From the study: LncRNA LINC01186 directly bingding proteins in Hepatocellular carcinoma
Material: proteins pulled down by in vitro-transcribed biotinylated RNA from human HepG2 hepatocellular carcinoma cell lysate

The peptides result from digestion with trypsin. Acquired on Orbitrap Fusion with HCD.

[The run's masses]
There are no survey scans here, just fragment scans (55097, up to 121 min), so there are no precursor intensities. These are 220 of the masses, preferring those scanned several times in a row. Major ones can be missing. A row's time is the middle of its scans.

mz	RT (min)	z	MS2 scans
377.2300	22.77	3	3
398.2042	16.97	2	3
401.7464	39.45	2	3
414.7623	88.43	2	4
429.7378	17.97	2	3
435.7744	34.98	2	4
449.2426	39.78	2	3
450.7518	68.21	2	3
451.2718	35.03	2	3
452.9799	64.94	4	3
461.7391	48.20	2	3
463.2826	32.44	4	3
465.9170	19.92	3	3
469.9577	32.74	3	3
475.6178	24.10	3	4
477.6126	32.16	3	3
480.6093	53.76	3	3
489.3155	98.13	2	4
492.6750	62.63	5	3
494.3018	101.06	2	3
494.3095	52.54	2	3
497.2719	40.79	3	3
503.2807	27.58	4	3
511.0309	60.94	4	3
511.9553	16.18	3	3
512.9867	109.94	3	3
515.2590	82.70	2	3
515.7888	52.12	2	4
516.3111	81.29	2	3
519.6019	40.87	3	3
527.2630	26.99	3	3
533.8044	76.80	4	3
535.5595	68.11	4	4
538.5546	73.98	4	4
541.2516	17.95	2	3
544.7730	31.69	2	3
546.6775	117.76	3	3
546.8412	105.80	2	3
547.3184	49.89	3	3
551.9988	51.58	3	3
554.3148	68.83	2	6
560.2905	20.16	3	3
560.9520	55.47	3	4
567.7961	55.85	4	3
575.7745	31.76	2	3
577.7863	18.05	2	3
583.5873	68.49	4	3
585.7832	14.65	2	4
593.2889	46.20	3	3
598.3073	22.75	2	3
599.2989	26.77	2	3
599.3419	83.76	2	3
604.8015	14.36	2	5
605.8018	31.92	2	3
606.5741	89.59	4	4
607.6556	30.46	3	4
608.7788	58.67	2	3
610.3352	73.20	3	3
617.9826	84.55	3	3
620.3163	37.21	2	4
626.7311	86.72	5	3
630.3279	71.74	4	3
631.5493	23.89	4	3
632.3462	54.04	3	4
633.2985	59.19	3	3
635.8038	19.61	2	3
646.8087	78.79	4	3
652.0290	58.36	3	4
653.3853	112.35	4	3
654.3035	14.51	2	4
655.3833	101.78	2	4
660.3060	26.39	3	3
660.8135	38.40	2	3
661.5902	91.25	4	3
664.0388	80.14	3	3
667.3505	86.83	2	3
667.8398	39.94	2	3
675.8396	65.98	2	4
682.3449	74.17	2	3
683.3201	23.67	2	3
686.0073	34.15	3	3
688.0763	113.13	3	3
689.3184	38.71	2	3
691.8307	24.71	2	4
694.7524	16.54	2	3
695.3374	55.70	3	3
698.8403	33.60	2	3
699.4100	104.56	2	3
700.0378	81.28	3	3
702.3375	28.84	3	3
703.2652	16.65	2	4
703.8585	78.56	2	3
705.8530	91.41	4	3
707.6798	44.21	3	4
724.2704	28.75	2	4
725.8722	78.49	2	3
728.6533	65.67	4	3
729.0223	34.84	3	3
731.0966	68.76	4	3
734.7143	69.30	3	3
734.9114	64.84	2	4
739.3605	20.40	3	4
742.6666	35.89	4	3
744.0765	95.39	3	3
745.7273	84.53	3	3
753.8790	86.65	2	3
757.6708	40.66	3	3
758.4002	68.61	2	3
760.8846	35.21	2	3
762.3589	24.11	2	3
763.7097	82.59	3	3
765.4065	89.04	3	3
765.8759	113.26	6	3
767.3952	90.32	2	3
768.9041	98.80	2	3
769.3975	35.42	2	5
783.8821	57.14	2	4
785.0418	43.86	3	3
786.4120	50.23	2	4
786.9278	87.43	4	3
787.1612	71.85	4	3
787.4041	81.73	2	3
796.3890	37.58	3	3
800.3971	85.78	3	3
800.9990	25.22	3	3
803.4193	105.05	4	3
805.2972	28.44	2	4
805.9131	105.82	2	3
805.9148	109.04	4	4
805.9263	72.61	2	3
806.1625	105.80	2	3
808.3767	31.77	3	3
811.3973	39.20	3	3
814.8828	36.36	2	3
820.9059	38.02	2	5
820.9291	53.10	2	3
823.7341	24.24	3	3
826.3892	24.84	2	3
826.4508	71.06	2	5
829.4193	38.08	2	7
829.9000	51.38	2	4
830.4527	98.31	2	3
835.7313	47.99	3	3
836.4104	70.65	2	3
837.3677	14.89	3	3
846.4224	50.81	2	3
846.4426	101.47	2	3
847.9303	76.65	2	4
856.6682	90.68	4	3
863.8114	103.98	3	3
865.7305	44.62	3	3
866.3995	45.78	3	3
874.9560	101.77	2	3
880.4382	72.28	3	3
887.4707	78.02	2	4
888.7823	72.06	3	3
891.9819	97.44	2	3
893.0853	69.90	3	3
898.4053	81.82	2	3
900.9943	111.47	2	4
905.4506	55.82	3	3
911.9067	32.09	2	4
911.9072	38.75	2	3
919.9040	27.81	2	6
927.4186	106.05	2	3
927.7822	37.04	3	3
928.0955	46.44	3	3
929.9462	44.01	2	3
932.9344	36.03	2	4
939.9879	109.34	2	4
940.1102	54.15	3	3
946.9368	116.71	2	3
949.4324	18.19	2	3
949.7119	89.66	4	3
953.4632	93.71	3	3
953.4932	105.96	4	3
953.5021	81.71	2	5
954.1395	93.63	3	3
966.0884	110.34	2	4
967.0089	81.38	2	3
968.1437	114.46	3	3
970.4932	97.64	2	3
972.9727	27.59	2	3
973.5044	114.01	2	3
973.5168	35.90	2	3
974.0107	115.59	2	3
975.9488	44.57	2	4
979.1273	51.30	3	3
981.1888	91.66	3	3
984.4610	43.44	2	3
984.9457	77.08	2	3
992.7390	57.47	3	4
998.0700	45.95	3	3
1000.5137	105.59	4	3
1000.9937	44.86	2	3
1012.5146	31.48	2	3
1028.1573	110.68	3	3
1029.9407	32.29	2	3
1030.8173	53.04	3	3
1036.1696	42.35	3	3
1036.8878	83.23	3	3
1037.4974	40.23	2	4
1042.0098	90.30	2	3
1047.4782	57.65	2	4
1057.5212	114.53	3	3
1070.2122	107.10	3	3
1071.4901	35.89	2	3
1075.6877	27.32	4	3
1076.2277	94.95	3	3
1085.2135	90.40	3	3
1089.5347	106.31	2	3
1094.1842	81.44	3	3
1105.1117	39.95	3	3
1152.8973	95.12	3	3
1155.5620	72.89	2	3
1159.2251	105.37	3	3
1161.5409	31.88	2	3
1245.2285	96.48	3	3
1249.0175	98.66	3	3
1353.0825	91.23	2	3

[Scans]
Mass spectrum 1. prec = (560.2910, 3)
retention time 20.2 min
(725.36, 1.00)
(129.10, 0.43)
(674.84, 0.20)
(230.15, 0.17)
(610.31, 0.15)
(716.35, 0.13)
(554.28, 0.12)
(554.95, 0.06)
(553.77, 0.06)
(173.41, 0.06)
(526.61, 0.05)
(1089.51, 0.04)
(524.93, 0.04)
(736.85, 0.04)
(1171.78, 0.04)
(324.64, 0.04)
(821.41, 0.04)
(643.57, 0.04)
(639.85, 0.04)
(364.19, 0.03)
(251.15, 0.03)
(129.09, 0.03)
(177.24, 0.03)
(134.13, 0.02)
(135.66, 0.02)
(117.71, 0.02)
Peptide candidates:
- TKTEISEMNRNISR, 0.90
From: Keratin, type II cytoskeletal 8 (KRT8, P05787) (or a close relative)
What each peak is:
(725.36, 1.00) y_12++
(129.10, 0.43) none
(674.84, 0.20) y_11++
(230.15, 0.17) b_2
(610.31, 0.15) y_10++
(716.35, 0.13) y_12-H2O++
(554.28, 0.12) precursor-H2O+++
(554.95, 0.06) none
(553.77, 0.06) y_9++
(173.41, 0.06) none
(526.61, 0.05) y_13+++
(1089.51, 0.04) y_9-NH3
(524.93, 0.04) none
(736.85, 0.04) none
(1171.78, 0.04) none
(324.64, 0.04) none
(821.41, 0.04) none
(643.57, 0.04) none
(639.85, 0.04) none
(364.19, 0.03) none
(251.15, 0.03) none
(129.09, 0.03) none
(177.24, 0.03) none
(134.13, 0.02) none
(135.66, 0.02) none
(117.71, 0.02) none

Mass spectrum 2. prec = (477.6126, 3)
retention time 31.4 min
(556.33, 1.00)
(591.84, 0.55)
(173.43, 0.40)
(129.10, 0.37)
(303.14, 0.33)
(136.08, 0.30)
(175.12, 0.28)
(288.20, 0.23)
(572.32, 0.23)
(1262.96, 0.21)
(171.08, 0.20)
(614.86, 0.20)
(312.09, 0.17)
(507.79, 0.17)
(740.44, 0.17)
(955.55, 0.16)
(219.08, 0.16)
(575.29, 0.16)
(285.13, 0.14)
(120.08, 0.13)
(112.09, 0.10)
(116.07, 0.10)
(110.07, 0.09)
Peptide candidates:
- YRPGTVALREIR, 0.90
From: Histone H3.1 (H3C1, P68431) (or a close relative)
What each peak is:
(556.33, 1.00) y_10++
(591.84, 0.55) none
(173.43, 0.40) none
(129.10, 0.37) none
(303.14, 0.33) b_2-NH3
(136.08, 0.30) immonium Y
(175.12, 0.28) y_1
(288.20, 0.23) y_2
(572.32, 0.23) b_10++
(1262.96, 0.21) none
(171.08, 0.20) none
(614.86, 0.20) none
(312.09, 0.17) none
(507.79, 0.17) b_9++
(740.44, 0.17) y_6-NH3
(955.55, 0.16) none
(219.08, 0.16) none
(575.29, 0.16) b_5
(285.13, 0.14) none
(120.08, 0.13) none
(112.09, 0.10) immonium R-NH3
(116.07, 0.10) none
(110.07, 0.09) none

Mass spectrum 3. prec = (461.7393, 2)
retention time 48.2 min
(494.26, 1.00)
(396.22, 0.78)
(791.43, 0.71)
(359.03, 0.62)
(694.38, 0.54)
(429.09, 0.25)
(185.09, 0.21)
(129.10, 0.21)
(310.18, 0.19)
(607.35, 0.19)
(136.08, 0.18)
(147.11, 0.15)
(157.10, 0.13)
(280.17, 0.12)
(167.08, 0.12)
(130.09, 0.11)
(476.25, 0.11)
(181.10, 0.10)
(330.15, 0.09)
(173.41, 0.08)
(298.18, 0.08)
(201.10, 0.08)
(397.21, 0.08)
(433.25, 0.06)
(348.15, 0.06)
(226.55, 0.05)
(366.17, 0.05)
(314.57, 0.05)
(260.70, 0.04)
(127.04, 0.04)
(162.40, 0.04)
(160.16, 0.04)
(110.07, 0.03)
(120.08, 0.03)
Peptide candidates:
- MPSLPSYK, 0.99
From: Transketolase (TKT, P29401)
What each peak is:
(494.26, 1.00) y_4
(396.22, 0.78) y_7++
(791.43, 0.71) y_7
(359.03, 0.62) none
(694.38, 0.54) y_6
(429.09, 0.25) none
(185.09, 0.21) int PS
(129.10, 0.21) y_1-H2O
(310.18, 0.19) y_2
(607.35, 0.19) y_5
(136.08, 0.18) immonium Y
(147.11, 0.15) y_1
(157.10, 0.13) int PS-CO
(280.17, 0.12) int PSL-H2O
(167.08, 0.12) int PS-H2O
(130.09, 0.11) y_1-NH3
(476.25, 0.11) y_4-H2O
(181.10, 0.10) none
(330.15, 0.09) int PSY-H2O
(173.41, 0.08) none
(298.18, 0.08) int PSL
(201.10, 0.08) a_2
(397.21, 0.08) y_3
(433.25, 0.06) none
(348.15, 0.06) int PSY
(226.55, 0.05) none
(366.17, 0.05) none
(314.57, 0.05) none
(260.70, 0.04) none
(127.04, 0.04) none
(162.40, 0.04) none
(160.16, 0.04) none
(110.07, 0.03) none
(120.08, 0.03) none

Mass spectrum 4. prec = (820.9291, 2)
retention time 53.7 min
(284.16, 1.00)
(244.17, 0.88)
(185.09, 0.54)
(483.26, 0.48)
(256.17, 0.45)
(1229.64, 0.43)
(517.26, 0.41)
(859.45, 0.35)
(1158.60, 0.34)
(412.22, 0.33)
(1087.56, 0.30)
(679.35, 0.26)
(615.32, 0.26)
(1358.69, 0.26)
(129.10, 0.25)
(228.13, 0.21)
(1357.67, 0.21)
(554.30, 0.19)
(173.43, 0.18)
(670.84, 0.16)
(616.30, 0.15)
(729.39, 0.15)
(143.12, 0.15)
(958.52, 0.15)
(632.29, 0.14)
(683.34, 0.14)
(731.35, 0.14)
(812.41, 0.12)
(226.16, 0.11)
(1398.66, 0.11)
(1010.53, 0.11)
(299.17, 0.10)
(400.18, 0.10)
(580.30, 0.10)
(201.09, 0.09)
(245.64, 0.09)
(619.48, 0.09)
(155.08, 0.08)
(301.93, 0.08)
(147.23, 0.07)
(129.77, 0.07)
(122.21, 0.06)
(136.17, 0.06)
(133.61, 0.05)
Peptide candidates:
- (+42.01)-AAVQAAEVKVDGSEPK, 0.99
From: Lysine--tRNA ligase (KARS1, Q15046)
What each peak is:
(284.16, 1.00) b_3
(244.17, 0.88) y_2
(185.09, 0.54) b_2
(483.26, 0.48) b_5
(256.17, 0.45) a_3
(1229.64, 0.43) y_12
(517.26, 0.41) y_5
(859.45, 0.35) y_8
(1158.60, 0.34) y_11
(412.22, 0.33) b_4
(1087.56, 0.30) y_10
(679.35, 0.26) y_13++
(615.32, 0.26) y_12++
(1358.69, 0.26) none
(129.10, 0.25) y_1-H2O
(228.13, 0.21) int VQ
(1357.67, 0.21) none
(554.30, 0.19) b_6
(173.43, 0.18) none
(670.84, 0.16) y_13-NH3++
(616.30, 0.15) none
(729.39, 0.15) none
(143.12, 0.15) none
(958.52, 0.15) y_9
(632.29, 0.14) y_6
(683.34, 0.14) b_7
(731.35, 0.14) y_7
(812.41, 0.12) precursor-NH3++
(226.16, 0.11) y_2-H2O
(1398.66, 0.11) none
(1010.53, 0.11) none
(299.17, 0.10) int AVQ
(400.18, 0.10) int QAAE
(580.30, 0.10) none
(201.09, 0.09) int AE
(245.64, 0.09) none
(619.48, 0.09) none
(155.08, 0.08) none
(301.93, 0.08) none
(147.23, 0.07) none
(129.77, 0.07) none
(122.21, 0.06) none
(136.17, 0.06) none
(133.61, 0.05) none

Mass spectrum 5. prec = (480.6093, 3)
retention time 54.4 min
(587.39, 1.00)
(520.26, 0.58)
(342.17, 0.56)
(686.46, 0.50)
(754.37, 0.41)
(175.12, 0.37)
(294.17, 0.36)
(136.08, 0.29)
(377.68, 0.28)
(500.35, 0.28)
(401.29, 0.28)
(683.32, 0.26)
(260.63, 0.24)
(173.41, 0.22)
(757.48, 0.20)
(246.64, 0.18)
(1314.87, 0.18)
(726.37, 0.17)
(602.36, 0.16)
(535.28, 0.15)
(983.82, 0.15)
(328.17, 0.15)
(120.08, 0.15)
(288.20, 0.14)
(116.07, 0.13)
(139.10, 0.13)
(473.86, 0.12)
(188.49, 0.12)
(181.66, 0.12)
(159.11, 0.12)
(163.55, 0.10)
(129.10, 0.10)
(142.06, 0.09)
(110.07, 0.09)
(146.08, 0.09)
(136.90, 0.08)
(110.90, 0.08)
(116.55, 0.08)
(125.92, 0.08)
Peptide candidates:
- RHPEYAVSVLLR, 0.99
From: Albumin (ALB, P02769, Bos taurus), a common contaminant
What each peak is:
(587.39, 1.00) y_5
(520.26, 0.58) b_4
(342.17, 0.56) b_5++
(686.46, 0.50) y_6
(754.37, 0.41) b_6
(175.12, 0.37) y_1
(294.17, 0.36) b_2
(136.08, 0.29) immonium Y
(377.68, 0.28) b_6++
(500.35, 0.28) y_4
(401.29, 0.28) y_3
(683.32, 0.26) b_5
(260.63, 0.24) b_4++
(173.41, 0.22) none
(757.48, 0.20) y_7
(246.64, 0.18) none
(1314.87, 0.18) none
(726.37, 0.17) a_6
(602.36, 0.16) none
(535.28, 0.15) none
(983.82, 0.15) none
(328.17, 0.15) none
(120.08, 0.15) none
(288.20, 0.14) y_2
(116.07, 0.13) none
(139.10, 0.13) none
(473.86, 0.12) none
(188.49, 0.12) none
(181.66, 0.12) none
(159.11, 0.12) none
(163.55, 0.10) none
(129.10, 0.10) none
(142.06, 0.09) none
(110.07, 0.09) immonium H
(146.08, 0.09) none
(136.90, 0.08) none
(110.90, 0.08) none
(116.55, 0.08) none
(125.92, 0.08) none

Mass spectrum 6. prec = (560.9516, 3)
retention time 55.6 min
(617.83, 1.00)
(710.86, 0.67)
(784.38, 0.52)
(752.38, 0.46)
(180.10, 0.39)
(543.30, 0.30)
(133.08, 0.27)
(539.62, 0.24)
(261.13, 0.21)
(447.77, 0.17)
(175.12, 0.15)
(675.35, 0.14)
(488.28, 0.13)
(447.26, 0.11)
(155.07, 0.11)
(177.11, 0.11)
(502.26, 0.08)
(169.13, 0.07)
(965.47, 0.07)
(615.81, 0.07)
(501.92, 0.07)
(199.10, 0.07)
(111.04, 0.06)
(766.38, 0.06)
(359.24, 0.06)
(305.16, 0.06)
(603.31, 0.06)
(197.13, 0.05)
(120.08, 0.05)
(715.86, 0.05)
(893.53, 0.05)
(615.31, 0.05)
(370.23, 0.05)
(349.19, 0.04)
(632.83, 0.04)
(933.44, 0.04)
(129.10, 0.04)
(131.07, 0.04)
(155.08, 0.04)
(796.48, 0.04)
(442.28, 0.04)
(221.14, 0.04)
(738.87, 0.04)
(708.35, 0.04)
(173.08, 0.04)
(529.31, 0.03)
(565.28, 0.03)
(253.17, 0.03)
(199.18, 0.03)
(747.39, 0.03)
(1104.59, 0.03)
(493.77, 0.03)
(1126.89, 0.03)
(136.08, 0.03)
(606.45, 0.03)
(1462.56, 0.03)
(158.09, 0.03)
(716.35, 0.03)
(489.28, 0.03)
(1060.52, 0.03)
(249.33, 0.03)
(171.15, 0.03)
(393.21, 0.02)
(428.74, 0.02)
Peptide candidates:
- IM(+15.99)ADIRAQYDELAR, 0.99
From: Keratin, type I cytoskeletal 18 (KRT18, P05783) (or a close relative)
What each peak is:
(617.83, 1.00) y_10++
(710.86, 0.67) y_12++
(784.38, 0.52) y_13++
(752.38, 0.46) y_13-CH4SO++
(180.10, 0.39) none
(543.30, 0.30) none
(133.08, 0.27) none
(539.62, 0.24) precursor-CH4SO+++
(261.13, 0.21) b_2
(447.77, 0.17) none
(175.12, 0.15) y_1
(675.35, 0.14) y_11++
(488.28, 0.13) y_4
(447.26, 0.11) none
(155.07, 0.11) none
(177.11, 0.11) none
(502.26, 0.08) none
(169.13, 0.07) none
(965.47, 0.07) y_8
(615.81, 0.07) none
(501.92, 0.07) none
(199.10, 0.07) none
(111.04, 0.06) none
(766.38, 0.06) y_6
(359.24, 0.06) y_3
(305.16, 0.06) none
(603.31, 0.06) y_5
(197.13, 0.05) b_2-CH4SO
(120.08, 0.05) none
(715.86, 0.05) none
(893.53, 0.05) none
(615.31, 0.05) none
(370.23, 0.05) none
(349.19, 0.04) none
(632.83, 0.04) none
(933.44, 0.04) none
(129.10, 0.04) none
(131.07, 0.04) none
(155.08, 0.04) none
(796.48, 0.04) none
(442.28, 0.04) none
(221.14, 0.04) none
(738.87, 0.04) none
(708.35, 0.04) none
(173.08, 0.04) none
(529.31, 0.03) none
(565.28, 0.03) none
(253.17, 0.03) none
(199.18, 0.03) none
(747.39, 0.03) none
(1104.59, 0.03) none
(493.77, 0.03) none
(1126.89, 0.03) none
(136.08, 0.03) immonium Y
(606.45, 0.03) none
(1462.56, 0.03) none
(158.09, 0.03) y_1-NH3
(716.35, 0.03) none
(489.28, 0.03) none
(1060.52, 0.03) b_9-H2O
(249.33, 0.03) none
(171.15, 0.03) none
(393.21, 0.02) none
(428.74, 0.02) none

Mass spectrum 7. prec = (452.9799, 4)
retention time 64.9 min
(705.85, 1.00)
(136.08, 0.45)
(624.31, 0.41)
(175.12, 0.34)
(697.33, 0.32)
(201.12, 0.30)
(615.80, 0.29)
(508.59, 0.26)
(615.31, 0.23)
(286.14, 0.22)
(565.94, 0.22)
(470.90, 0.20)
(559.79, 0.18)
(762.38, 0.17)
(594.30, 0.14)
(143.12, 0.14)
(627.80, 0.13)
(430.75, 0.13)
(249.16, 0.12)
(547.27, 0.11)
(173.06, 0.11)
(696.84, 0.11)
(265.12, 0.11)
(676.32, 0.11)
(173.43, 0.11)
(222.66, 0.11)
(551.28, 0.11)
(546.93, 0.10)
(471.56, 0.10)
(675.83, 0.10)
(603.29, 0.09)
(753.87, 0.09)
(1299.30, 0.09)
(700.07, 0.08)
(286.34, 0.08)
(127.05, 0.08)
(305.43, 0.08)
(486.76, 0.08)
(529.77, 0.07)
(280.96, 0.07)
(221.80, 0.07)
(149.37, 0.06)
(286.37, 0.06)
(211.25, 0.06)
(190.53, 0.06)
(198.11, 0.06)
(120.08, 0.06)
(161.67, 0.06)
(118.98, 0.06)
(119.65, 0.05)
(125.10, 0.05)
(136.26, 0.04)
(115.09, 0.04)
Peptide candidates:
- LGDLYEEEMRELRR, 0.99
From: Vimentin (VIM, P08670)
What each peak is:
(705.85, 1.00) y_10++
(136.08, 0.45) immonium Y
(624.31, 0.41) y_9++
(175.12, 0.34) y_1
(697.33, 0.32) y_10-NH3++
(201.12, 0.30) none
(615.80, 0.29) y_9-NH3++
(508.59, 0.26) y_11+++
(615.31, 0.23) y_9-H2O++
(286.14, 0.22) b_3
(565.94, 0.22) y_13+++
(470.90, 0.20) y_10+++
(559.79, 0.18) y_8++
(762.38, 0.17) y_11++
(594.30, 0.14) none
(143.12, 0.14) a_2
(627.80, 0.13) none
(430.75, 0.13) y_6++
(249.16, 0.12) none
(547.27, 0.11) none
(173.06, 0.11) int GD
(696.84, 0.11) y_10-H2O++
(265.12, 0.11) none
(676.32, 0.11) none
(173.43, 0.11) none
(222.66, 0.11) y_3++
(551.28, 0.11) y_8-NH3++
(546.93, 0.10) y_12+++
(471.56, 0.10) none
(675.83, 0.10) none
(603.29, 0.09) none
(753.87, 0.09) y_11-NH3++
(1299.30, 0.09) none
(700.07, 0.08) none
(286.34, 0.08) none
(127.05, 0.08) none
(305.43, 0.08) none
(486.76, 0.08) y_7-NH3++
(529.77, 0.07) none
(280.96, 0.07) none
(221.80, 0.07) none
(149.37, 0.06) none
(286.37, 0.06) none
(211.25, 0.06) none
(190.53, 0.06) none
(198.11, 0.06) none
(120.08, 0.06) none
(161.67, 0.06) none
(118.98, 0.06) none
(119.65, 0.05) none
(125.10, 0.05) none
(136.26, 0.04) none
(115.09, 0.04) none

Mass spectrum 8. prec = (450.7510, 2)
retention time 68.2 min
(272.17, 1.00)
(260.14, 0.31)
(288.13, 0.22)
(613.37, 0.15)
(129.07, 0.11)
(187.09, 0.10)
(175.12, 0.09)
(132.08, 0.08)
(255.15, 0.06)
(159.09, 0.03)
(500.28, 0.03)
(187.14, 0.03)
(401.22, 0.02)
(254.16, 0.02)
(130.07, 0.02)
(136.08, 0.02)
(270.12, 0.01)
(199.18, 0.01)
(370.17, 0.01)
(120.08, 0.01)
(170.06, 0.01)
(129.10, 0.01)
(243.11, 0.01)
Peptide candidates:
- QKDKEPR, 0.90
From: Ankyrin repeat domain-containing protein 11 (ANKRD11, Q6UB99)
What each peak is:
(272.17, 1.00) y_2
(260.14, 0.31) none
(288.13, 0.22) none
(613.37, 0.15) none
(129.07, 0.11) none
(187.09, 0.10) none
(175.12, 0.09) y_1
(132.08, 0.08) none
(255.15, 0.06) y_2-NH3
(159.09, 0.03) none
(500.28, 0.03) b_4
(187.14, 0.03) none
(401.22, 0.02) y_3
(254.16, 0.02) y_2-H2O
(130.07, 0.02) none
(136.08, 0.02) none
(270.12, 0.01) none
(199.18, 0.01) none
(370.17, 0.01) none
(120.08, 0.01) none
(170.06, 0.01) none
(129.10, 0.01) none
(243.11, 0.01) none

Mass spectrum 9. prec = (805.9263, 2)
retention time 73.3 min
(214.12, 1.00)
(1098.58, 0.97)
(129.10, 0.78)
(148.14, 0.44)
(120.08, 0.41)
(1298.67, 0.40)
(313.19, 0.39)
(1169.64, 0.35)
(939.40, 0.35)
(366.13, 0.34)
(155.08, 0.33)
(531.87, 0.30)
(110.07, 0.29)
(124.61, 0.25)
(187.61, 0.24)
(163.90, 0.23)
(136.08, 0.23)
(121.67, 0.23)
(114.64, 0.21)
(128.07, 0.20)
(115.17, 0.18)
Peptide candidates:
- VNVEAPDVNLEGLGGK, 0.90
From: Neuroblast differentiation-associated protein AHNAK (AHNAK, Q09666)
What each peak is:
(214.12, 1.00) b_2
(1098.58, 0.97) y_11
(129.10, 0.78) y_1-H2O
(148.14, 0.44) none
(120.08, 0.41) none
(1298.67, 0.40) y_13
(313.19, 0.39) b_3
(1169.64, 0.35) y_12
(939.40, 0.35) none
(366.13, 0.34) none
(155.08, 0.33) none
(531.87, 0.30) none
(110.07, 0.29) none
(124.61, 0.25) none
(187.61, 0.24) none
(163.90, 0.23) none
(136.08, 0.23) none
(121.67, 0.23) none
(114.64, 0.21) none
(128.07, 0.20) none
(115.17, 0.18) none

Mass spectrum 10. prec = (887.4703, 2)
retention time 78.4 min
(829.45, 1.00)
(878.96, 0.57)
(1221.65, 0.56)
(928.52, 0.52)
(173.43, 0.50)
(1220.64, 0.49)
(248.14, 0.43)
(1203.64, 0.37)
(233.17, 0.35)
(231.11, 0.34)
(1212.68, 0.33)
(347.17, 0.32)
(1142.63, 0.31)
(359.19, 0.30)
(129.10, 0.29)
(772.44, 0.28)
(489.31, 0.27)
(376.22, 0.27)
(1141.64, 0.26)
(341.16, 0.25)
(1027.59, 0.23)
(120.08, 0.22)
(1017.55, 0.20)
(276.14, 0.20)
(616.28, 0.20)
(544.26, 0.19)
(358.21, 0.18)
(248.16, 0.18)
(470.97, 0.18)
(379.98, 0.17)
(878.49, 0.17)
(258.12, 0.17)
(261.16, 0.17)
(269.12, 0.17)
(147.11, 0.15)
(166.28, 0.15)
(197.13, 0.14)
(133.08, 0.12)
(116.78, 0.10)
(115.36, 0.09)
Peptide candidates:
- QFASQANVVGPWIQTK, 0.99
From: Alpha-actinin-4 (ACTN4, O43707)
What each peak is:
(829.45, 1.00) y_7
(878.96, 0.57) precursor-NH3++
(1221.65, 0.56) none
(928.52, 0.52) y_8
(173.43, 0.50) none
(1220.64, 0.49) none
(248.14, 0.43) a_2
(1203.64, 0.37) none
(233.17, 0.35) none
(231.11, 0.34) none
(1212.68, 0.33) y_11
(347.17, 0.32) b_3
(1142.63, 0.31) none
(359.19, 0.30) y_3-NH3
(129.10, 0.29) y_1-H2O
(772.44, 0.28) y_6
(489.31, 0.27) y_4
(376.22, 0.27) y_3
(1141.64, 0.26) y_10
(341.16, 0.25) int GPW
(1027.59, 0.23) y_9
(120.08, 0.22) immonium F
(1017.55, 0.20) none
(276.14, 0.20) b_2
(616.28, 0.20) b_6-NH3
(544.26, 0.19) b_5-H2O
(358.21, 0.18) y_3-H2O
(248.16, 0.18) y_2
(470.97, 0.18) none
(379.98, 0.17) none
(878.49, 0.17) none
(258.12, 0.17) b_2-H2O
(261.16, 0.17) none
(269.12, 0.17) none
(147.11, 0.15) y_1
(166.28, 0.15) none
(197.13, 0.14) none
(133.08, 0.12) none
(116.78, 0.10) none
(115.36, 0.09) none

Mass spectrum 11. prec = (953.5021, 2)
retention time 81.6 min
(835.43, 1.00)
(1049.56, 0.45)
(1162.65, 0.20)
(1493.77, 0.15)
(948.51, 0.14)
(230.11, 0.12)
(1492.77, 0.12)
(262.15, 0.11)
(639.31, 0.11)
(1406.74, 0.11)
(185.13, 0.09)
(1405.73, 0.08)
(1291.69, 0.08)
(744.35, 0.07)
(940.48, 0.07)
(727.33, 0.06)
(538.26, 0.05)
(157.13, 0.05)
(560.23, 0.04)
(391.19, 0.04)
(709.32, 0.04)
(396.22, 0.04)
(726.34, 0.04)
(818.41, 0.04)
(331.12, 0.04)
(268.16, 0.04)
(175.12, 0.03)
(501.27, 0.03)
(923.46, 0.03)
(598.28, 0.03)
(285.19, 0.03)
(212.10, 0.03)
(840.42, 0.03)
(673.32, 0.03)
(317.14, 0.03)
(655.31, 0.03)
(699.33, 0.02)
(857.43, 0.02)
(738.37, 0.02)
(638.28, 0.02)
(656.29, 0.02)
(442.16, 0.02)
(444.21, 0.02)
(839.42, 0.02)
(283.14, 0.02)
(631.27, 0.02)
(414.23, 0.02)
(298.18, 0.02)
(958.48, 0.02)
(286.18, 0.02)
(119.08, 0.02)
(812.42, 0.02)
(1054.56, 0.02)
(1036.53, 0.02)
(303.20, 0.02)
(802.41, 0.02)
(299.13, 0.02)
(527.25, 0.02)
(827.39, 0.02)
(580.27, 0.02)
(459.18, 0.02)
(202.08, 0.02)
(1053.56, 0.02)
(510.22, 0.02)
Peptide candidates:
- LATQSNEITIPVTFESR, 0.99
From: Heat shock protein beta-1 (HSPB1, P04792)
What each peak is:
(835.43, 1.00) y_7
(1049.56, 0.45) y_9
(1162.65, 0.20) y_10
(1493.77, 0.15) y_13 iso1
(948.51, 0.14) y_8
(230.11, 0.12) int TQ
(1492.77, 0.12) y_13
(262.15, 0.11) y_2
(639.31, 0.11) y_5
(1406.74, 0.11) y_12 iso1
(185.13, 0.09) b_2
(1405.73, 0.08) y_12
(1291.69, 0.08) y_11
(744.35, 0.07) b_7
(940.48, 0.07) b_9-H2O
(727.33, 0.06) b_7-NH3
(538.26, 0.05) y_4
(157.13, 0.05) a_2
(560.23, 0.04) none
(391.19, 0.04) y_3
(709.32, 0.04) none
(396.22, 0.04) b_4-H2O
(726.34, 0.04) b_7-H2O
(818.41, 0.04) y_7-NH3
(331.12, 0.04) int SNE
(268.16, 0.04) b_3-H2O
(175.12, 0.03) y_1
(501.27, 0.03) b_5
(923.46, 0.03) none
(598.28, 0.03) b_6-NH3
(285.19, 0.03) none
(212.10, 0.03) int TQ-H2O
(840.42, 0.03) none
(673.32, 0.03) none
(317.14, 0.03) int TQS
(655.31, 0.03) none
(699.33, 0.02) none
(857.43, 0.02) b_8
(738.37, 0.02) y_6
(638.28, 0.02) none
(656.29, 0.02) none
(442.16, 0.02) none
(444.21, 0.02) int SNEI
(839.42, 0.02) b_8-H2O
(283.14, 0.02) none
(631.27, 0.02) none
(414.23, 0.02) b_4
(298.18, 0.02) int PVT
(958.48, 0.02) b_9
(286.18, 0.02) b_3
(119.08, 0.02) none
(812.42, 0.02) none
(1054.56, 0.02) b_10-H2O iso1
(1036.53, 0.02) none
(303.20, 0.02) none
(802.41, 0.02) y_14-NH3++
(299.13, 0.02) int TQS-H2O
(527.25, 0.02) none
(827.39, 0.02) none
(580.27, 0.02) none
(459.18, 0.02) int QSNE
(202.08, 0.02) int SN
(1053.56, 0.02) b_10-H2O
(510.22, 0.02) none

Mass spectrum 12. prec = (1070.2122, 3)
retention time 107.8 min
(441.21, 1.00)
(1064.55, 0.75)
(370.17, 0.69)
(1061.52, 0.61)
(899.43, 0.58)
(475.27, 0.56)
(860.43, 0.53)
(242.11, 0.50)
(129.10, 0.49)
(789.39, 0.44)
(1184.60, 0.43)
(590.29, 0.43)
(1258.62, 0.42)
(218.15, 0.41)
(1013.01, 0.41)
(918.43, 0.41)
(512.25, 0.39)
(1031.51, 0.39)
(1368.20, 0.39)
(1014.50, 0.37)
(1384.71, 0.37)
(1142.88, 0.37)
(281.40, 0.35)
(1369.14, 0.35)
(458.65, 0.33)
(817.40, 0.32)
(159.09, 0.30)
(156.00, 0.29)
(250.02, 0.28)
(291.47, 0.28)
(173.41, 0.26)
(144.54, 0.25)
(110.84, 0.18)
Peptide candidates:
- (+42.01)-AQQAADKYLYVDKNFINNPLAQADWAAK, 0.90
From: Myosin-9 (MYH9, P35579)
What each peak is:
(441.21, 1.00) b_4
(1064.55, 0.75) precursor-NH3+++
(370.17, 0.69) b_3
(1061.52, 0.61) b_18-NH3++
(899.43, 0.58) b_15++
(475.27, 0.56) y_4
(860.43, 0.53) y_8
(242.11, 0.50) b_2
(129.10, 0.49) y_1-H2O
(789.39, 0.44) y_7
(1184.60, 0.43) y_11
(590.29, 0.43) y_5
(1258.62, 0.42) none
(218.15, 0.41) y_2
(1013.01, 0.41) b_17++
(918.43, 0.41) b_8
(512.25, 0.39) b_5
(1031.51, 0.39) b_9
(1368.20, 0.39) none
(1014.50, 0.37) b_9-NH3
(1384.71, 0.37) y_24++
(1142.88, 0.37) none
(281.40, 0.35) none
(1369.14, 0.35) none
(458.65, 0.33) none
(817.40, 0.32) b_14-NH3++
(159.09, 0.30) immonium W
(156.00, 0.29) none
(250.02, 0.28) none
(291.47, 0.28) none
(173.41, 0.26) none
(144.54, 0.25) none
(110.84, 0.18) none

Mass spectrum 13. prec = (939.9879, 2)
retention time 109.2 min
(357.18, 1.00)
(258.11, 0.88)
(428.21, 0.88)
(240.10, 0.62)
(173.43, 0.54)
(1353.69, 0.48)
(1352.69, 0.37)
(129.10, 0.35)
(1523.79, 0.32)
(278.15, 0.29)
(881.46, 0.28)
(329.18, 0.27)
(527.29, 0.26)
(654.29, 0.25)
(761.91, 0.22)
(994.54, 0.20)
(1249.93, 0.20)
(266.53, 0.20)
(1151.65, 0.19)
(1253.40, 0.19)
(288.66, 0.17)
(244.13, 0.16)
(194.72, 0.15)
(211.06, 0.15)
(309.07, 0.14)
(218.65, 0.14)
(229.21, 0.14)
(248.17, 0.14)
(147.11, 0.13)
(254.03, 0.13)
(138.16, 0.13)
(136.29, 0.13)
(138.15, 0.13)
Peptide candidates:
- (+42.01)-ASGVAVSDGVIKVFNDMK, 0.99
From: Cofilin-1 (CFL1, P23528)
What each peak is:
(357.18, 1.00) b_4
(258.11, 0.88) b_3
(428.21, 0.88) b_5
(240.10, 0.62) b_3-H2O
(173.43, 0.54) none
(1353.69, 0.48) y_12 iso1
(1352.69, 0.37) y_12
(129.10, 0.35) y_1-H2O
(1523.79, 0.32) none
(278.15, 0.29) y_2
(881.46, 0.28) y_7
(329.18, 0.27) a_4
(527.29, 0.26) b_6
(654.29, 0.25) y_5
(761.91, 0.22) y_14++
(994.54, 0.20) y_8
(1249.93, 0.20) none
(266.53, 0.20) none
(1151.65, 0.19) none
(1253.40, 0.19) none
(288.66, 0.17) none
(244.13, 0.16) none
(194.72, 0.15) none
(211.06, 0.15) none
(309.07, 0.14) none
(218.65, 0.14) none
(229.21, 0.14) none
(248.17, 0.14) none
(147.11, 0.13) y_1
(254.03, 0.13) none
(138.16, 0.13) none
(136.29, 0.13) none
(138.15, 0.13) none

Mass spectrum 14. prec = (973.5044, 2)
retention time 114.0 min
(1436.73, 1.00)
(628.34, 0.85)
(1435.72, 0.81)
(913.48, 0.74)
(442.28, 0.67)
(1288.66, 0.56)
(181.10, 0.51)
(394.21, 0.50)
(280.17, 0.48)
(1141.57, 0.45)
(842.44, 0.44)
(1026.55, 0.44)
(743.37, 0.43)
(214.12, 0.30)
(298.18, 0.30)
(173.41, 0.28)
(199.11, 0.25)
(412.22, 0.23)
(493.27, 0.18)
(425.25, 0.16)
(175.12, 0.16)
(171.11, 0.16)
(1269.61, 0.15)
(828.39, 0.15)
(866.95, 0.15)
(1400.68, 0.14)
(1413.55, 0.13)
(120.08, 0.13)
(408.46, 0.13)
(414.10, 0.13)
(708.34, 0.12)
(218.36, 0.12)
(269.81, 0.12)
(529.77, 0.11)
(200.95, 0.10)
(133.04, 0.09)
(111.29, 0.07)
Peptide candidates:
- VNPTVFFDIAVDGEPLGR, 0.99
From: Peptidyl-prolyl cis-trans isomerase A (PPIA, P62937)
What each peak is:
(1436.73, 1.00) y_13 iso1
(628.34, 0.85) y_6
(1435.72, 0.81) y_13
(913.48, 0.74) y_9
(442.28, 0.67) y_4
(1288.66, 0.56) y_12
(181.10, 0.51) int PT-H2O
(394.21, 0.50) b_4-H2O
(280.17, 0.48) int PTV-H2O
(1141.57, 0.45) y_11
(842.44, 0.44) y_8
(1026.55, 0.44) y_10
(743.37, 0.43) y_7
(214.12, 0.30) b_2
(298.18, 0.30) int PTV
(173.41, 0.28) none
(199.11, 0.25) int PT
(412.22, 0.23) b_4
(493.27, 0.18) b_5-H2O
(425.25, 0.16) y_4-NH3
(175.12, 0.16) y_1
(171.11, 0.16) int AV
(1269.61, 0.15) none
(828.39, 0.15) none
(866.95, 0.15) y_16++
(1400.68, 0.14) none
(1413.55, 0.13) none
(120.08, 0.13) immonium F
(408.46, 0.13) none
(414.10, 0.13) none
(708.34, 0.12) none
(218.36, 0.12) none
(269.81, 0.12) none
(529.77, 0.11) none
(200.95, 0.10) none
(133.04, 0.09) none
(111.29, 0.07) none

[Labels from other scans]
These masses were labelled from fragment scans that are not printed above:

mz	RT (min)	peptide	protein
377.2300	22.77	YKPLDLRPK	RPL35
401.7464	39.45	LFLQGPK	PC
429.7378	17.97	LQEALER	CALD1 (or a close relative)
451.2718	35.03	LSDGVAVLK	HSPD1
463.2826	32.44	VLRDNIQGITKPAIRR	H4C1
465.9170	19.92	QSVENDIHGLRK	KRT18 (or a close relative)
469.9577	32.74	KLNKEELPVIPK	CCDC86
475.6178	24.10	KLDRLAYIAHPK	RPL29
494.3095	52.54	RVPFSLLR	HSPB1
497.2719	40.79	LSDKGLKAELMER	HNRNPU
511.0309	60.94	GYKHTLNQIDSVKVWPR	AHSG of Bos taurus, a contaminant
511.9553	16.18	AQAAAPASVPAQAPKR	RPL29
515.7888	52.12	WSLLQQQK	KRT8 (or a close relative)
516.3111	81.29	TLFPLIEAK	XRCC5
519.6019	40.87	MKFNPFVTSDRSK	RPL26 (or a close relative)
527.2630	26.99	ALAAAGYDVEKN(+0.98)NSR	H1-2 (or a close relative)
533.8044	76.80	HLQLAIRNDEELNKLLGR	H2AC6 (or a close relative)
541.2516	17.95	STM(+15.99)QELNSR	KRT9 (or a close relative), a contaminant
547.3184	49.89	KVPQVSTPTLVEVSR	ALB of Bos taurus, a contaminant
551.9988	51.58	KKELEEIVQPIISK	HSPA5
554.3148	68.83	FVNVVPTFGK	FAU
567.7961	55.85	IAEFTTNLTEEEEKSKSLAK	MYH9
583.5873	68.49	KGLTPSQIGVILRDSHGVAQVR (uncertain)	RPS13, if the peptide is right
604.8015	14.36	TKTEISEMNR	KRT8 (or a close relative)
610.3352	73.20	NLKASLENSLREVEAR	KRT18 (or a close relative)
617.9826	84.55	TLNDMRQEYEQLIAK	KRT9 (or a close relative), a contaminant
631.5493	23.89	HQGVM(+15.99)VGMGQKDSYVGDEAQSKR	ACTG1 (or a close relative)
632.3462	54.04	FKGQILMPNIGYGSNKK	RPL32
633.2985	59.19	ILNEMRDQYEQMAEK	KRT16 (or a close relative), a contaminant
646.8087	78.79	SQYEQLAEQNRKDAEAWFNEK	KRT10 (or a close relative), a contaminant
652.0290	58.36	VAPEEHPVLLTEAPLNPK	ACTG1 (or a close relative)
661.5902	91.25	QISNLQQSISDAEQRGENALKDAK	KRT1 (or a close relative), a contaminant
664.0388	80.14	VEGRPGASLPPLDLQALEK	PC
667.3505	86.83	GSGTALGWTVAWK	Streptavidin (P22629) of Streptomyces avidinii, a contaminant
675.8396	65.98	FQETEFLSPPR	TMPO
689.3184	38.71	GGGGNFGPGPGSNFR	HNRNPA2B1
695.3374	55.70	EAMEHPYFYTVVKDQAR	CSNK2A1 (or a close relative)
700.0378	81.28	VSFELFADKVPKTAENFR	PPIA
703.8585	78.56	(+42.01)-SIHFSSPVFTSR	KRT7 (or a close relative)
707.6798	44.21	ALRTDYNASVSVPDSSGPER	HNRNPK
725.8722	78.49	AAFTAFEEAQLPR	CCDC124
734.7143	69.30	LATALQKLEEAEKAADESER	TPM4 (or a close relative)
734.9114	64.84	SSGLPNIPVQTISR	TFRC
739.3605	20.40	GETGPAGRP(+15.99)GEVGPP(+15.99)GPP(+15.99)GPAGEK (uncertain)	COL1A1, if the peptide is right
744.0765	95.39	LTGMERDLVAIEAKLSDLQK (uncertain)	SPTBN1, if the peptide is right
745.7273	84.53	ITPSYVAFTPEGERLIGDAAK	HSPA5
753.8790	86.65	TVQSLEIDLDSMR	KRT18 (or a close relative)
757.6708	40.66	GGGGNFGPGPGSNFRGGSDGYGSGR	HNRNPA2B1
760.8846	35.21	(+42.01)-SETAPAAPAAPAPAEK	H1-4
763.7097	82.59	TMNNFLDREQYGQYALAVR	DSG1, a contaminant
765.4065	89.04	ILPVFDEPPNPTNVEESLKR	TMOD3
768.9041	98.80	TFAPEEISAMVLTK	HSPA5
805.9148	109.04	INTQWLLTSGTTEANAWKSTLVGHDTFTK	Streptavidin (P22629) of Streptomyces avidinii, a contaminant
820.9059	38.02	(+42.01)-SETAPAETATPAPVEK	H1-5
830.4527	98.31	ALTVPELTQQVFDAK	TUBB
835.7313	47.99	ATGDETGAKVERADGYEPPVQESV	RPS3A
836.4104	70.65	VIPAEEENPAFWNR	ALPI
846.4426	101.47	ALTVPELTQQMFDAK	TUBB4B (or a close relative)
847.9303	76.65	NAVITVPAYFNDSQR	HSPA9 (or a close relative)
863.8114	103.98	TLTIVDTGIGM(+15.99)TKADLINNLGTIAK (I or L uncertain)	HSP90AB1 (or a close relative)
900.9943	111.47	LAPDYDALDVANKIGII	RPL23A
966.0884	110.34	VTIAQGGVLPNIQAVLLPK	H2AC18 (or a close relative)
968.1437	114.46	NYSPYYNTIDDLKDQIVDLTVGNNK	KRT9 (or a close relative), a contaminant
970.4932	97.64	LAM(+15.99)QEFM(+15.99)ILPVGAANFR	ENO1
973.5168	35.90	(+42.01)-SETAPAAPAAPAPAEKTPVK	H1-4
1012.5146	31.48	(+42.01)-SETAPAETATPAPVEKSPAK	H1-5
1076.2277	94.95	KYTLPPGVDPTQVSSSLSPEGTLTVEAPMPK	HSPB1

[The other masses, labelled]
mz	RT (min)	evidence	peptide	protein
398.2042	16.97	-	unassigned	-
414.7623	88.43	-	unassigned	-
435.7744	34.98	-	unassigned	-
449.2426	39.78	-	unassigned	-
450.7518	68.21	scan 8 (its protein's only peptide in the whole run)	QKDKEPR	ANKRD11 (rests on one peptide)
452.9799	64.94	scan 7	LGDLYEEEMRELRR	VIM
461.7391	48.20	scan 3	MPSLPSYK	TKT
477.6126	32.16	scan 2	YRPGTVALREIR	H3C1 (or a close relative)
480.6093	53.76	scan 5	RHPEYAVSVLLR	ALB of Bos taurus, a contaminant
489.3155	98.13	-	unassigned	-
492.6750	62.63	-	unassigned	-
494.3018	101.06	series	probably a PEG-type polymer or detergent, in a series with steps of C2H4O	-
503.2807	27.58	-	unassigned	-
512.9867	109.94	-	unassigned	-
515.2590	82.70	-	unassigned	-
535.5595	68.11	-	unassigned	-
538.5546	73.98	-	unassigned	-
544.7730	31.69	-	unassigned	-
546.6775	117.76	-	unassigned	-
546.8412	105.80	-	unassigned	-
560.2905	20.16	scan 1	TKTEISEMNRNISR	KRT8 (or a close relative)
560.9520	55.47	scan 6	IM(+15.99)ADIRAQYDELAR	KRT18 (or a close relative)
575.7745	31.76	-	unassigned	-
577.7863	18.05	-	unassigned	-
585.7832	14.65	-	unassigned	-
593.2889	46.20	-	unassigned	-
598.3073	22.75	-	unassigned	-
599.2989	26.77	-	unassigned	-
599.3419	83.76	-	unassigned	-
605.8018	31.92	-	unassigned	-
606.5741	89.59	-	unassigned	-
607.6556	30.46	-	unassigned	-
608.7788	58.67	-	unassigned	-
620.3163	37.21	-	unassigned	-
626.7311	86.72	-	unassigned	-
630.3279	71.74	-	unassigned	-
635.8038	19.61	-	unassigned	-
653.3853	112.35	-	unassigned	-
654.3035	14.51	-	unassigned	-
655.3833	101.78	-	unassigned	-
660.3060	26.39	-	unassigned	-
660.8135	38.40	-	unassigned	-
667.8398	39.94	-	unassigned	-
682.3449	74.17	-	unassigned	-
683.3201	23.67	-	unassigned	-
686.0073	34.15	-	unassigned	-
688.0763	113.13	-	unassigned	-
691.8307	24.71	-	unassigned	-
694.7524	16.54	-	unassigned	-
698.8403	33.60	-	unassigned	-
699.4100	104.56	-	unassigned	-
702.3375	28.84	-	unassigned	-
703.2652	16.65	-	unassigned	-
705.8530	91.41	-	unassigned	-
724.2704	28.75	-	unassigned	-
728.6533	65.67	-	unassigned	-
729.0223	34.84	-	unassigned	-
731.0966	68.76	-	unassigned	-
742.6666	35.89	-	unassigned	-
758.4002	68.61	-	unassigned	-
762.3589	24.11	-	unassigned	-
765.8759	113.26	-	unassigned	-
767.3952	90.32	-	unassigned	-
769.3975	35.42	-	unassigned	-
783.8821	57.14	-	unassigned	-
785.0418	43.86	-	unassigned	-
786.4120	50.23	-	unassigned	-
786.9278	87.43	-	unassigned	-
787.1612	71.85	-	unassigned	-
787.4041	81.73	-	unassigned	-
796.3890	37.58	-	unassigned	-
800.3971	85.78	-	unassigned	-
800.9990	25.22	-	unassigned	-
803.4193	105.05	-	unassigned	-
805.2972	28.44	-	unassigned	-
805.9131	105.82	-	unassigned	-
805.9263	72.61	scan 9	VNVEAPDVNLEGLGGK	AHNAK
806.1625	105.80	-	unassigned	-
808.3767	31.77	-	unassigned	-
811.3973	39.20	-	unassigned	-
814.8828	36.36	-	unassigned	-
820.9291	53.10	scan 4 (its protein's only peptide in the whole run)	(+42.01)-AAVQAAEVKVDGSEPK	KARS1 (rests on one peptide)
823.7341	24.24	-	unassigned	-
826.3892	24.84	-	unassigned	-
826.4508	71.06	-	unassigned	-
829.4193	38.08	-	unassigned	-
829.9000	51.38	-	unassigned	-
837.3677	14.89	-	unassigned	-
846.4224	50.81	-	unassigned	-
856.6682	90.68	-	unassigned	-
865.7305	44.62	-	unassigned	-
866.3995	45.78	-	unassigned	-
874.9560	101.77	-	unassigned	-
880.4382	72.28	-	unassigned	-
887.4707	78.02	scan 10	QFASQANVVGPWIQTK	ACTN4
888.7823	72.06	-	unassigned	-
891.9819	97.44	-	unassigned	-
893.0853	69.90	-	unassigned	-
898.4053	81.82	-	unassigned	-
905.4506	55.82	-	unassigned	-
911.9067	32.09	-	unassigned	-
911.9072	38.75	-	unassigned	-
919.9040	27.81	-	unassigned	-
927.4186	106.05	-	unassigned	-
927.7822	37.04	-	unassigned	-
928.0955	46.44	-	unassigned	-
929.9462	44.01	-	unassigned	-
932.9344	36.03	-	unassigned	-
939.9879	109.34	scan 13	(+42.01)-ASGVAVSDGVIKVFNDMK	CFL1
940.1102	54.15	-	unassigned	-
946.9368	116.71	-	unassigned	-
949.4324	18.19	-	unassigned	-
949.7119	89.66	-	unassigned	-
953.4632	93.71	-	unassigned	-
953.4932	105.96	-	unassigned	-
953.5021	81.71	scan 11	LATQSNEITIPVTFESR	HSPB1
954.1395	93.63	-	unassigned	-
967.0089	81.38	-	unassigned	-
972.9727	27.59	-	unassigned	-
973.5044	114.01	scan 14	VNPTVFFDIAVDGEPLGR	PPIA
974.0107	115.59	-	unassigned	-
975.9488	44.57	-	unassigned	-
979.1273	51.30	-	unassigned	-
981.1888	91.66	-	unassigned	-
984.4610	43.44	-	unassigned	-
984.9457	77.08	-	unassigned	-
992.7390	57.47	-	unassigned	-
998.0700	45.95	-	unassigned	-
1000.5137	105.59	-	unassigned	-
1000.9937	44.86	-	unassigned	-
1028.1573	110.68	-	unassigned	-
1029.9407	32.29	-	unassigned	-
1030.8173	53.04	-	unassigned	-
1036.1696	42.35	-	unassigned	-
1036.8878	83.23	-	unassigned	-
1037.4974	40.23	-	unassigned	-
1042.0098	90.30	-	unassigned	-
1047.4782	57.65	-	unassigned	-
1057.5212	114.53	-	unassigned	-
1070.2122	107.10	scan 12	(+42.01)-AQQAADKYLYVDKNFINNPLAQADWAAK	MYH9
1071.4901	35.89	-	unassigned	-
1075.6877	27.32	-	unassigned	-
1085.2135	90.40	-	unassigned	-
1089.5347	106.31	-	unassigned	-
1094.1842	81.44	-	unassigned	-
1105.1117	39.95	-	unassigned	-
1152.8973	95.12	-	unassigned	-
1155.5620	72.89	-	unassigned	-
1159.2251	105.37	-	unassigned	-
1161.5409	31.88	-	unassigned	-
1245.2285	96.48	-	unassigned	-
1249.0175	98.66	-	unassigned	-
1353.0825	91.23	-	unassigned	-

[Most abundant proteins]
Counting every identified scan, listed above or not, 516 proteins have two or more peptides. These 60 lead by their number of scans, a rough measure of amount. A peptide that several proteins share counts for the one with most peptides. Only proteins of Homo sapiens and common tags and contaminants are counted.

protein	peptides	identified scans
Keratin, type I cytoskeletal 9 (KRT9, P35527), a common contaminant	46	144
Keratin, type II cytoskeletal 8 (KRT8, P05787)	59	117
Keratin, type II cytoskeletal 1 (KRT1, P04264), a common contaminant	49	114
Keratin, type I cytoskeletal 18 (KRT18, P05783)	53	105
Actin, cytoplasmic 2 (ACTG1, P63261) (or a close relative)	27	86
Myosin-9 (MYH9, P35579)	63	82
Endoplasmic reticulum chaperone BiP (HSPA5, P11021)	40	80
Keratin, type I cytoskeletal 10 (KRT10, P13645), a common contaminant	34	72
Streptavidin (P22629, Streptomyces avidinii), a common contaminant	17	70
Pyruvate carboxylase, mitochondrial (PC, P11498)	42	60
Neuroblast differentiation-associated protein AHNAK (AHNAK, Q09666)	45	58
Heat shock cognate 71 kDa protein (HSPA8, P11142)	25	57
Histone H1.2 (H1-2, P16403)	28	54
Keratin, type II cytoskeletal 2 epidermal (KRT2, P35908), a common contaminant	29	44
Heterogeneous nuclear ribonucleoprotein M (HNRNPM, P52272)	26	42
Tubulin beta chain (TUBB, P07437)	18	42
Poly [ADP-ribose] polymerase 1 (PARP1, P09874)	33	39
60 kDa heat shock protein, mitochondrial (HSPD1, P10809)	26	38
Non-POU domain-containing octamer-binding protein (NONO, Q15233)	21	38
Keratin, type II cytoskeletal 7 (KRT7, P08729)	27	37
Keratin, type II cytoskeletal 5 (KRT5, P13647), a common contaminant	24	35
Keratin, type I cytoskeletal 14 (KRT14, P02533), a common contaminant	22	32
Heterogeneous nuclear ribonucleoprotein U (HNRNPU, Q00839)	22	31
Stress-70 protein, mitochondrial (HSPA9, P38646)	22	31
Cytoskeleton-associated protein 4 (CKAP4, Q07065)	28	30
Filamin-A (FLNA, P21333)	26	30
Alpha-enolase (ENO1, P06733)	20	30
Acetyl-CoA carboxylase 1 (ACACA, Q13085)	24	28
Large ribosomal subunit protein uL23 (RPL23A, P62750)	17	28
Hornerin (HRNR, Q86YZ3), a common contaminant	25	27
Tropomyosin alpha-4 chain (TPM4, P67936)	21	27
Large ribosomal subunit protein uL24 (RPL26, P61254)	14	27
Heterogeneous nuclear ribonucleoproteins A2/B1 (HNRNPA2B1, P22626)	18	26
Large ribosomal subunit protein eL29 (RPL29, P47914)	15	26
Histone H1.5 (H1-5, P16401)	12	26
Vimentin (VIM, P08670)	22	25
Splicing factor, proline- and glutamine-rich (SFPQ, P23246)	17	24
Transketolase (TKT, P29401)	17	23
Protein disulfide-isomerase A3 (PDIA3, P30101)	16	23
Heat shock 70 kDa protein 1A (HSPA1A, P0DMV8)	15	23
Ubiquitin-ribosomal protein eS31 fusion protein (RPS27A, P62979)	9	23
Desmoplakin (DSP, P15924)	21	22
ATP synthase F(1) complex subunit beta, mitochondrial (ATP5F1B, P06576)	16	22
Large ribosomal subunit protein eL13 (RPL13, P26373)	15	22
Tubulin alpha-1B chain (TUBA1B, P68363) (or a close relative)	9	22
Trypsin (P00761, Sus scrofa), a common contaminant	7	22
Annexin A2 (ANXA2, P07355)	14	21
Heat shock protein HSP 90-beta (HSP90AB1, P08238)	12	21
Albumin (ALB, P02769, Bos taurus), a common contaminant	12	21
Nucleolin (NCL, P19338)	18	20
Carbamoyl-phosphate synthase [ammonia], mitochondrial (CPS1, P31327)	17	20
Keratin, type II cytoskeletal 6C (KRT6C, P48668) (or a close relative), a common contaminant	15	20
Keratin, type I cytoskeletal 16 (KRT16, P08779), a common contaminant	15	20
Heterogeneous nuclear ribonucleoprotein K (HNRNPK, P61978)	12	20
Histone H2A type 2-A (H2AC18, Q6FI13) (or a close relative)	9	20
Heat shock protein beta-1 (HSPB1, P04792)	9	20
Ubiquitin-like FUBI-ribosomal protein eS30 fusion protein (FAU, P62861)	4	20
Prelamin-A/C (LMNA, P02545)	19	19
Small ribosomal subunit protein eS1 (RPS3A, P61247)	14	19
Glyceraldehyde-3-phosphate dehydrogenase (GAPDH, P04406)	11	19